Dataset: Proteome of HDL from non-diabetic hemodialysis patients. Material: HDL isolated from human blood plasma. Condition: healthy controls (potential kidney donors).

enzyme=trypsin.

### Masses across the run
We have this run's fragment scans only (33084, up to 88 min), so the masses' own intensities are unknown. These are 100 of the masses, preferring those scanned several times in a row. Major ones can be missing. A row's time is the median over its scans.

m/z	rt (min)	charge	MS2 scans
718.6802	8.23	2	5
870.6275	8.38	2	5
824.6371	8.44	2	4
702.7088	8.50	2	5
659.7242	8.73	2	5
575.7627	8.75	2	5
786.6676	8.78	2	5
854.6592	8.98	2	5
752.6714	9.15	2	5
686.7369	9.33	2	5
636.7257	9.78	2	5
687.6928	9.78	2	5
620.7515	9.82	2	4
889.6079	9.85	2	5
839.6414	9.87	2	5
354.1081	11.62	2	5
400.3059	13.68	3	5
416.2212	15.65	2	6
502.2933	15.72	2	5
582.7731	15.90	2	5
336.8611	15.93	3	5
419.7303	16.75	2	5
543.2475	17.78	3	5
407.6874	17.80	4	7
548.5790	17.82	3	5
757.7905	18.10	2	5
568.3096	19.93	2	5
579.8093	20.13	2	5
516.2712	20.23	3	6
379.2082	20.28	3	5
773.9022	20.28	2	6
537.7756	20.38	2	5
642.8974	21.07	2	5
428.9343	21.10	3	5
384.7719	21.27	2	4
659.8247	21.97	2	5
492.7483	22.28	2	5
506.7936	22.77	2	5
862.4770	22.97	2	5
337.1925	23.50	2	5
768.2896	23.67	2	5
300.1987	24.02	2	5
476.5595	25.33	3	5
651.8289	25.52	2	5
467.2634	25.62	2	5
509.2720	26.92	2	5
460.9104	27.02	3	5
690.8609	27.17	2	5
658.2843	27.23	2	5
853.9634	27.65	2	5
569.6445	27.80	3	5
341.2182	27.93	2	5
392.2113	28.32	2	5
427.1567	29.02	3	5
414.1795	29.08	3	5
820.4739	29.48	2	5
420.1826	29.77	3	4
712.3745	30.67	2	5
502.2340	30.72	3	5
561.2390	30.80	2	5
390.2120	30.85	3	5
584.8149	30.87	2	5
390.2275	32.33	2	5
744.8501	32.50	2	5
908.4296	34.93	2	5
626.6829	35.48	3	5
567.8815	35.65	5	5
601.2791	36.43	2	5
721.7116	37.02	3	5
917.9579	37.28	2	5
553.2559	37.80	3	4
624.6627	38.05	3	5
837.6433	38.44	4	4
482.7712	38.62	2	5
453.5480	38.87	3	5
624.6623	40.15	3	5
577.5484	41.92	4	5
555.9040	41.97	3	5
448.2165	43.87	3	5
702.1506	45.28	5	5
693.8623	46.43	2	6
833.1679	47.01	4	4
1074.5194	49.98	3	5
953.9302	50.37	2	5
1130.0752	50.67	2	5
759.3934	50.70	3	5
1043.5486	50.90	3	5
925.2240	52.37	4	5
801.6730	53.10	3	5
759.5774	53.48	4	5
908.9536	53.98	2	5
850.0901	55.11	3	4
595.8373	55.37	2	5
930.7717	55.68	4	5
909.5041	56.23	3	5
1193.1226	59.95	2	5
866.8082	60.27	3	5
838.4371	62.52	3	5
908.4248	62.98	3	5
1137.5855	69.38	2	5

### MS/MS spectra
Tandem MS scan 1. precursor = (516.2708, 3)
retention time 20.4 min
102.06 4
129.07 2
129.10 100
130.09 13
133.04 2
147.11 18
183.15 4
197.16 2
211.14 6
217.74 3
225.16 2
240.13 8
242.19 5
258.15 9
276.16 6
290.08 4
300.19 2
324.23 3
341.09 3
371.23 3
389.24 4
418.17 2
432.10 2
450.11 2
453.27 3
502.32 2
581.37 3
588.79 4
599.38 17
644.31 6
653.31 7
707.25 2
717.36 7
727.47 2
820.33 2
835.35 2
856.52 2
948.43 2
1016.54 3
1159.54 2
Peak labels:
y1: 147.11
y2: 276.16
y3: 389.24
y4: 502.32
y5: 599.38
y5(2+): 300.19
y6: 727.47
y7: 856.52
y8: 1016.54
y9(2+): 588.79
y10(2+): 653.31
y11(2+): 717.36
b2: 242.19
b3: 371.23
b6: 820.33
b7: 948.43
y1-H2O: 129.10
y1-NH3: 130.09
y2-H2O: 258.15
y5-H2O: 581.37
y9-NH3: 1159.54
y10-H2O(2+): 644.31
b2-NH3: 225.16
internal-PL-CO: 183.15
internal-PL: 211.14
internal-EC(+57.02): 290.08
internal-PLL: 324.23
internal-KEC(+57.02): 418.17
internal-EC(+57.02)C(+57.02)-H2O: 432.10
internal-EC(+57.02)C(+57.02): 450.11
internal-PLLE: 453.27
imm. E: 102.06
imm. C(cam): 133.04
Peptide matches:
#1 LKEC(+57.02)C(+57.02)EKPLLEK	very high, 99%
From: Albumin (ALB, P02768)

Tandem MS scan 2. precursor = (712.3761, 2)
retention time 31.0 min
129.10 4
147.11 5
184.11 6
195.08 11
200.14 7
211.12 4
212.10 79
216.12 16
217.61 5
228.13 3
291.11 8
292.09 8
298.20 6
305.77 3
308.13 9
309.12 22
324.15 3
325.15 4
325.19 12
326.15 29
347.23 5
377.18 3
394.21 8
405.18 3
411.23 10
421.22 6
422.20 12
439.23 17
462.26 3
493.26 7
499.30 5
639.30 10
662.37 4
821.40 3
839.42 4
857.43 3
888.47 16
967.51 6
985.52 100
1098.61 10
Peak labels:
y1: 147.11
y3: 347.23
y4: 462.26
y6: 662.37
y8: 888.47
y9: 985.52
y9(2+): 493.26
y10: 1098.61
b2: 212.10
b3: 326.15
b4: 439.23
y1-H2O: 129.10
y9-H2O: 967.51
b2-NH3: 195.08
b3-H2O: 308.13
b3-NH3: 309.12
b4-H2O: 421.22
b4-NH3: 422.20
a2: 184.11
a4: 411.23
internal-NL-CO: 200.14
internal-NL: 228.13
internal-PPE: 324.15
internal-PNL: 325.19
internal-PPETVD: 639.30
Peptide matches:
#1 NPNLPPETVDSLK	very high, 99%
From: Apolipoprotein D (APOD, P05090)

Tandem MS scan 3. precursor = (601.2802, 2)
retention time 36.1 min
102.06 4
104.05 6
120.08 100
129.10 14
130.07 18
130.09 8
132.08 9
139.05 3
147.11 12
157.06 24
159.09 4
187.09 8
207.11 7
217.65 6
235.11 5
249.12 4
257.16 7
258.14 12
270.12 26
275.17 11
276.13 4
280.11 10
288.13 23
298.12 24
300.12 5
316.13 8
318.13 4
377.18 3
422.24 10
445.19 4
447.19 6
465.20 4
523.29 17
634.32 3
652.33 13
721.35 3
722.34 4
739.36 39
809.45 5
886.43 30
Peak labels:
y1: 147.11
y2: 275.17
y3: 422.24
y4: 523.29
y5: 652.33
y6: 739.36
y7: 886.43
b2: 316.13
y1-H2O: 129.10
y1-NH3: 130.09
y2-H2O: 257.16
y2-NH3: 258.14
y5-H2O: 634.32
y6-H2O: 721.35
y6-NH3: 722.34
b2-H2O: 298.12
b3-H2O: 445.19
a1: 102.06
a2: 288.13
internal-FS-CO: 207.11
internal-FS: 235.11
internal-TF: 249.12
internal-FQ: 276.13
internal-SET-H2O: 300.12
internal-SET: 318.13
internal-TFQ: 377.18
internal-FSET: 465.20
imm. F: 120.08
imm. W: 159.09
Peptide matches:
#1 EWFSETFQK	very high, 99%
From: Apolipoprotein C-I (APOC1, P02654)

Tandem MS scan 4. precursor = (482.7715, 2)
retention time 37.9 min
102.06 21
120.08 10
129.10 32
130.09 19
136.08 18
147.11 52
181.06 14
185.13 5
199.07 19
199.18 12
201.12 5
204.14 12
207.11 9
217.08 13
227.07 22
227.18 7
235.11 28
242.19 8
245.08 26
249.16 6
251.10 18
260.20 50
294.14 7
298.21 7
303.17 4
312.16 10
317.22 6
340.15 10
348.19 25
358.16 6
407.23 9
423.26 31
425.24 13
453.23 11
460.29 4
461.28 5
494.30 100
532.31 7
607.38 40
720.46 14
Peak labels:
y1: 147.11
y2: 260.20
y3: 423.26
y4: 494.30
y5: 607.38
y6: 720.46
b2: 245.08
b3: 358.16
y1-H2O: 129.10
y1-NH3: 130.09
y2-H2O: 242.19
b2-H2O: 227.07
b3-H2O: 340.15
b4-H2O: 453.23
a1: 102.06
a2: 217.08
internal-IA: 185.13
internal-LI-CO: 199.18
internal-AY-CO: 207.11
internal-LI: 227.18
internal-AY: 235.11
internal-LIA: 298.21
internal-IAY: 348.19
internal-LIAY: 461.28
imm. Y: 136.08
Peptide matches:
#1 EDLIAYLK	very high, 99%
From: Cytochrome c (CYCS, P62894, Bos taurus), a common contaminant

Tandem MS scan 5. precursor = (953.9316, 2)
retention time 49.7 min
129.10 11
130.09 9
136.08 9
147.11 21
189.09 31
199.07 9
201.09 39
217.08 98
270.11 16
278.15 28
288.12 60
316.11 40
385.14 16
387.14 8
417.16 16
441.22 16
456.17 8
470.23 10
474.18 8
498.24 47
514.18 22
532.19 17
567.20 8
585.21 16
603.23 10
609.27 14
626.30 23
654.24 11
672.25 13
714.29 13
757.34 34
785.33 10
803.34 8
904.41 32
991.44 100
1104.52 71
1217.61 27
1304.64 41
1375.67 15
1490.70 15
Peak labels:
y1: 147.11
y2: 278.15
y3: 441.22
y4: 498.24
y5: 626.30
y6: 757.34
y7: 904.41
y8: 991.44
y9: 1104.52
y10: 1217.61
y11: 1304.64
y12: 1375.67
y13: 1490.70
b2: 217.08
b3: 288.12
b4: 417.16
b5: 532.19
b6: 603.23
b8: 803.34
y1-H2O: 129.10
y1-NH3: 130.09
y5-NH3: 609.27
b2-H2O: 199.07
b3-H2O: 270.11
b5-H2O: 514.18
b6-H2O: 585.21
b7-H2O: 672.25
b8-H2O: 785.33
a2: 189.09
internal-EA: 201.09
internal-AED: 316.11
imm. Y: 136.08
Peptide matches:
#1 SEAEDASLLSFMQGYMK	very high, 99%
From: Apolipoprotein C-III (APOC3, P02656)

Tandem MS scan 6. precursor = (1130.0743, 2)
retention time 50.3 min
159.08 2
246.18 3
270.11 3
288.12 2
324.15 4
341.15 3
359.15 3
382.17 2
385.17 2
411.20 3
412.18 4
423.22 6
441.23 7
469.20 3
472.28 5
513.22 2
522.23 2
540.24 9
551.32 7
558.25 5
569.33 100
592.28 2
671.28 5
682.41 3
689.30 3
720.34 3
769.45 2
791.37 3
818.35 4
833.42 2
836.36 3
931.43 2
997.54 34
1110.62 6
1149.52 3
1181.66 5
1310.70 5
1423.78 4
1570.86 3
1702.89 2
Peak labels:
y2: 246.18
y4: 472.28
y5: 569.33
y6: 682.41
y7: 769.45
y9: 997.54
y10: 1110.62
y11: 1181.66
y12: 1310.70
y13: 1423.78
y14: 1570.86
b2: 159.08
b3: 288.12
b4: 359.15
b7: 558.25
b8: 689.30
b9: 836.36
b12: 1149.52
y5-H2O: 551.32
b3-H2O: 270.11
b4-H2O: 341.15
b5-H2O: 412.18
b6-H2O: 469.20
b7-H2O: 540.24
b8-H2O: 671.28
b9-H2O: 818.35
b10-H2O: 931.43
internal-PPE: 324.15
internal-PPEV: 423.22
Peptide matches:
#1 GTEAAGAMFLEAIPMSIPPEVK	very high, 99%
From: Alpha-1-antitrypsin (SERPINA1, P01009)

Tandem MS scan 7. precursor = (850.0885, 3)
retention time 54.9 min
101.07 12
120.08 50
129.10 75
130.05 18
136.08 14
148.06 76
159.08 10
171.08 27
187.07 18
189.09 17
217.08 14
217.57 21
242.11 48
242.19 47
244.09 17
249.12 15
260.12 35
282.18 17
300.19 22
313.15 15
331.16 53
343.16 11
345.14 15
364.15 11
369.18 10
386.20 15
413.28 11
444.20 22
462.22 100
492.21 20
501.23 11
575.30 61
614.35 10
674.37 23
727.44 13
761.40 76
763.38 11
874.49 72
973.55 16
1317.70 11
Peak labels:
y1: 148.06
y4: 462.22
y5: 575.30
y6: 674.37
y7: 761.40
y8: 874.49
y9: 973.55
y12: 1317.70
b2: 189.09
b3: 260.12
b4: 331.16
y1-H2O: 130.05
b2-H2O: 171.08
b3-H2O: 242.11
b4-H2O: 313.15
internal-TG: 159.08
internal-GE: 187.07
internal-TD: 217.08
internal-LK: 242.19
internal-DQ: 244.09
internal-FT: 249.12
internal-VLS-H2O: 282.18
internal-VLS: 300.19
internal-DQV: 343.16
internal-TDQ: 345.14
internal-FTD: 364.15
internal-LSVL: 413.28
internal-FTDQ: 492.21
imm. Q: 101.07
imm. F: 120.08
imm. Y: 136.08
Peptide matches:
#1 STAAMSTYTGIFTDQVLSVLKGEE	high, 90%
From: Apolipoprotein C-II (APOC2, P02655)

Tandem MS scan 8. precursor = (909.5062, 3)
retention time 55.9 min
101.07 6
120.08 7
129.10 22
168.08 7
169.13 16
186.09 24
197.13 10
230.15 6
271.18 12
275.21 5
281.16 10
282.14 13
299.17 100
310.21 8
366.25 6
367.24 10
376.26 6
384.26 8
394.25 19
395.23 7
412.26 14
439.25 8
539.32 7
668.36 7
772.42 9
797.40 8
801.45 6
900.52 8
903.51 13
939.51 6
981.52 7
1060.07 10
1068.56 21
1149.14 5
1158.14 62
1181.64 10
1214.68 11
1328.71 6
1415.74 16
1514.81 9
Peak labels:
y2: 275.21
y3: 376.26
y4: 539.32
y5: 668.36
y6: 797.40
y8: 981.52
y9: 1068.56
y10: 1181.64
y11: 1328.71
y12: 1415.74
y13: 1514.81
y18(2+): 1060.07
y20(2+): 1158.14
y21(2+): 1214.68
b2: 186.09
b3: 299.17
b4: 412.26
y1-H2O: 129.10
b2-H2O: 168.08
b3-H2O: 281.16
b3-NH3: 282.14
b4-H2O: 394.25
b4-NH3: 395.23
a1: 101.07
a3: 271.18
a4: 384.26
precursor-H2O(3+): 903.51
internal-PV-CO: 169.13
internal-PV: 197.13
internal-TK: 230.15
internal-LPV: 310.21
internal-PVLE: 439.25
imm. F: 120.08
Peptide matches:
#1 QGLLPVLESFKVSFLSALEEYTKK	very high, 99%
From: Apolipoprotein A-I (APOA1, P02647)

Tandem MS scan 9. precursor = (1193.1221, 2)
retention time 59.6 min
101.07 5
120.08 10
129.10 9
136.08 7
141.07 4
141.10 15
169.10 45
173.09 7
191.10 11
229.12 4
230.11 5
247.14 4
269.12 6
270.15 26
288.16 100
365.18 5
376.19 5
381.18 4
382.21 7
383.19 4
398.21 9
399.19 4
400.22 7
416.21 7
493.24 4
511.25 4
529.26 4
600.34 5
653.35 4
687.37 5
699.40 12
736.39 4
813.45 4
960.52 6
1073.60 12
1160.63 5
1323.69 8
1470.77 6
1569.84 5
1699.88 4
Peak labels:
y2: 191.10
y3: 288.16
y4: 416.21
y7: 687.37
b6: 600.34
b7: 699.40
b8: 813.45
b9: 960.52
b10: 1073.60
b11: 1160.63
b12: 1323.69
b13: 1470.77
b14: 1569.84
y2-H2O: 173.09
y3-H2O: 270.15
b12-H2O(2+): 653.35
internal-PA-CO: 141.10
internal-PA: 169.10
internal-VE: 229.12
internal-TQ: 230.11
internal-FV: 247.14
internal-FVE: 376.19
internal-LGTQ: 400.22
imm. Q: 101.07
imm. F: 120.08
imm. Y: 136.08
Peptide matches:
#1 KAGTELVNFLSYFVELGTQPAT	very high, 99%
From: Apolipoprotein A-II (APOA2, P02652)

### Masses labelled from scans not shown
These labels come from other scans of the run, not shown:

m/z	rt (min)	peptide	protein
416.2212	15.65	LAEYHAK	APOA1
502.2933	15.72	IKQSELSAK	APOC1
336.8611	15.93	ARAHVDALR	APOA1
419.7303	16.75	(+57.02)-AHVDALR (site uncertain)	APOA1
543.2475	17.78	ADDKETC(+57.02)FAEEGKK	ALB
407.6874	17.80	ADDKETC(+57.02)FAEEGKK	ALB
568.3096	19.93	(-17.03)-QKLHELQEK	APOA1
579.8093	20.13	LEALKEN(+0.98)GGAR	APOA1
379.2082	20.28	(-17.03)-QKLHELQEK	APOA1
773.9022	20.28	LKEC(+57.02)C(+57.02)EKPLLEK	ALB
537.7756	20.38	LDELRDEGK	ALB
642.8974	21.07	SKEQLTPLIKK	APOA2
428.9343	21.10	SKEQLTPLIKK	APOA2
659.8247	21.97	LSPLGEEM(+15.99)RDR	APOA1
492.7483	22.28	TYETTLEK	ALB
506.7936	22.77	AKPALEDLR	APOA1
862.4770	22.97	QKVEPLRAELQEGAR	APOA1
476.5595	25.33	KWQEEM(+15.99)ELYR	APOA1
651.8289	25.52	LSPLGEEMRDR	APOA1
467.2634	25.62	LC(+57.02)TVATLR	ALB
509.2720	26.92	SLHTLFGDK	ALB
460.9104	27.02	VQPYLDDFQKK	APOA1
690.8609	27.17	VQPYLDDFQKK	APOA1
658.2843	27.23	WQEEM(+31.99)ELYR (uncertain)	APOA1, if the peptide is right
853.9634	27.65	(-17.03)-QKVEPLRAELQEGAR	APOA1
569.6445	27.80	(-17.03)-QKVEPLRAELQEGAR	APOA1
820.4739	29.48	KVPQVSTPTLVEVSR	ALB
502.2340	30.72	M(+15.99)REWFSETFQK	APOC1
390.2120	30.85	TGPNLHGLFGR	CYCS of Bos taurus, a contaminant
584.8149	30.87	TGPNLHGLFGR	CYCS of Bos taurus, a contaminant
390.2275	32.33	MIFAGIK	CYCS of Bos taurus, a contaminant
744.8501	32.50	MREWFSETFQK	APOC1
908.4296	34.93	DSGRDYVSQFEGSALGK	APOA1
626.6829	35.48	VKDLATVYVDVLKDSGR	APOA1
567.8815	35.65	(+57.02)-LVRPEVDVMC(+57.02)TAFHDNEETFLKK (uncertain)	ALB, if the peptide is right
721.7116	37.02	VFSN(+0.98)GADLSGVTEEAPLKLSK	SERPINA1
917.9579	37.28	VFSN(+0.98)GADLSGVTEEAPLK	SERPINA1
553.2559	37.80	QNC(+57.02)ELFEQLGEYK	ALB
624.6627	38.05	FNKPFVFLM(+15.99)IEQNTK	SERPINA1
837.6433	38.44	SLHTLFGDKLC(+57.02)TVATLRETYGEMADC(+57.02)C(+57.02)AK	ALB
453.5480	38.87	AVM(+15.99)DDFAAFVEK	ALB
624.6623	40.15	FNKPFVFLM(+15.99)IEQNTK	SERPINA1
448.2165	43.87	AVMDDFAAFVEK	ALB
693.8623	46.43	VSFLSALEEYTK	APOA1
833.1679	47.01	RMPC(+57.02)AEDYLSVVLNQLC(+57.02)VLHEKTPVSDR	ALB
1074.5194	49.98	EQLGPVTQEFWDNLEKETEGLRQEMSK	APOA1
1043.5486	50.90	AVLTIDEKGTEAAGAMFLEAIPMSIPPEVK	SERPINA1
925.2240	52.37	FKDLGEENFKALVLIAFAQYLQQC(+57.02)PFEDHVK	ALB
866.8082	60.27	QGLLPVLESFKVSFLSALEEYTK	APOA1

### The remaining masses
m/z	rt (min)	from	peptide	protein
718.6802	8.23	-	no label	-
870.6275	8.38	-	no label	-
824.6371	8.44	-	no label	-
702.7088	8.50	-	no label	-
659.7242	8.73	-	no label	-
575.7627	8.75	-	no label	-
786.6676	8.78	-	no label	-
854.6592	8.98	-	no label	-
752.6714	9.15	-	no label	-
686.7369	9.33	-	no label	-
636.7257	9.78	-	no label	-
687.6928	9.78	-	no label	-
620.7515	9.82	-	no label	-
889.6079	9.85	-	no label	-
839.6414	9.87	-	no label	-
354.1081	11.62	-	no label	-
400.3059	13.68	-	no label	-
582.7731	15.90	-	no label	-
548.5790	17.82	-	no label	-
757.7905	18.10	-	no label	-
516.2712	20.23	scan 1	LKEC(+57.02)C(+57.02)EKPLLEK	ALB
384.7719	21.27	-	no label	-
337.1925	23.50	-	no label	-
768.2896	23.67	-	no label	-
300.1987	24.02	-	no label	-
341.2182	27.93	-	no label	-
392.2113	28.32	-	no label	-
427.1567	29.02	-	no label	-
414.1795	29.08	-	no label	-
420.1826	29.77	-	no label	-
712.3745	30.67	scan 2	NPNLPPETVDSLK	APOD
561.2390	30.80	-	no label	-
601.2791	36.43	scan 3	EWFSETFQK	APOC1
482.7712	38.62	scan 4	EDLIAYLK	CYCS of Bos taurus, a contaminant
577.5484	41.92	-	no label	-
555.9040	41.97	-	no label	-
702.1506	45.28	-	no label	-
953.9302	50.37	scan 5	SEAEDASLLSFMQGYMK	APOC3
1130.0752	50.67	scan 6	GTEAAGAMFLEAIPMSIPPEVK	SERPINA1
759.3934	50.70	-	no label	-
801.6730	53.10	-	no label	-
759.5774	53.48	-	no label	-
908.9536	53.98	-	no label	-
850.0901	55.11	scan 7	STAAMSTYTGIFTDQVLSVLKGEE	APOC2
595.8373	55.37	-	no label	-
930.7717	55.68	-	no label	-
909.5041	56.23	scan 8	QGLLPVLESFKVSFLSALEEYTKK	APOA1
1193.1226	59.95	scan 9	KAGTELVNFLSYFVELGTQPAT	APOA2
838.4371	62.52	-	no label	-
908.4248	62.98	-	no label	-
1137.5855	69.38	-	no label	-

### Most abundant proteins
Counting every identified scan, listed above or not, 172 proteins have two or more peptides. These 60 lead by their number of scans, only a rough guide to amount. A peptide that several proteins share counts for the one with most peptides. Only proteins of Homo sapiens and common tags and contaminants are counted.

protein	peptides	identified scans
Albumin (ALB, P02768)	190	1997
Apolipoprotein A-I (APOA1, P02647)	113	1322
Apolipoprotein A-II (APOA2, P02652)	31	258
Alpha-1-antitrypsin (SERPINA1, P01009)	49	224
Apolipoprotein B-100 (APOB, P04114)	142	174
Apolipoprotein E (APOE, P02649)	36	103
Apolipoprotein C-I (APOC1, P02654)	17	103
Apolipoprotein A-IV (APOA4, P06727)	48	101
Serum paraoxonase/arylesterase 1 (PON1, P27169)	25	99
Cytochrome c (CYCS, P62894, Bos taurus), a common contaminant	22	97
Complement C3 (C3, P01024)	73	90
Apolipoprotein D (APOD, P05090)	16	83
Vitamin D-binding protein (GC, P02774)	38	77
Apolipoprotein C-III (APOC3, P02656)	13	72
Filamin-A (FLNA, P21333)	56	66
Talin-1 (TLN1, Q9Y490)	52	63
Complement C4-A (C4A, P0C0L4)	45	58
Apolipoprotein C-II (APOC2, P02655)	12	58
Haptoglobin-related protein (HPR, P00739)	30	57
Myosin-9 (MYH9, P35579)	46	51
Serotransferrin (TF, P02787)	37	51
Actin, cytoplasmic 2 (ACTG1, P63261) (or a close relative)	25	51
Alpha-2-HS-glycoprotein (AHSG, P02765)	17	47
Serum amyloid A-4 protein (SAA4, P35542)	9	45
Transthyretin (TTR, P02766)	12	39
Apolipoprotein M (APOM, O95445)	14	37
Immunoglobulin gamma-1 heavy chain (P0DOX5) (or a close relative)	15	36
Keratin, type II cytoskeletal 1 (KRT1, P04264), a common contaminant	28	35
Beta-2-glycoprotein 1 (APOH, P02749)	20	35
Keratin, type I cytoskeletal 10 (KRT10, P13645), a common contaminant	22	32
Clusterin (CLU, P10909)	18	28
Serum amyloid A-1 protein (SAA1, P0DJI8)	9	26
Gelsolin (GSN, P06396)	20	24
Pigment epithelium-derived factor (SERPINF1, P36955)	18	23
Fibrinogen alpha chain (FGA, P02671)	17	23
Immunoglobulin kappa light chain (P0DOX7) (or a close relative)	9	23
Trypsin (P00761, Sus scrofa), a common contaminant	6	23
Phospholipid transfer protein (PLTP, P55058)	14	22
Immunoglobulin heavy constant gamma 2 (IGHG2, P01859)	9	22
Alpha-2-antiplasmin (SERPINF2, P08697)	16	21
Zinc-alpha-2-glycoprotein (AZGP1, P25311)	13	21
Beta-Ala-His dipeptidase (CNDP1, Q96KN2)	18	20
Angiotensinogen (AGT, P01019)	12	20
Integrin alpha-IIb (ITGA2B, P08514)	18	19
Thrombospondin-1 (THBS1, P07996)	17	19
Antithrombin-III (SERPINC1, P01008)	16	19
Alpha-1B-glycoprotein (A1BG, P04217)	15	17
Apolipoprotein L1 (APOL1, O14791)	12	17
Hemoglobin subunit beta (HBB, P68871)	11	17
Retinol-binding protein 4 (RBP4, P02753)	10	16
Fibrinogen beta chain (FGB, P02675)	15	15
Alpha-1-antichymotrypsin (SERPINA3, P01011)	11	15
Vitronectin (VTN, P04004)	11	15
Tubulin alpha-1B chain (TUBA1B, P68363) (or a close relative)	11	15
Phosphatidylcholine-sterol acyltransferase (LCAT, P04180)	9	15
Alpha-actinin-1 (ACTN1, P12814)	14	14
Serum paraoxonase/lactonase 3 (PON3, Q15166)	10	14
Alpha-1-acid glycoprotein 2 (ORM2, P19652)	7	14
Vinculin (VCL, P18206)	12	13
Integrin beta-3 (ITGB3, P05106)	12	13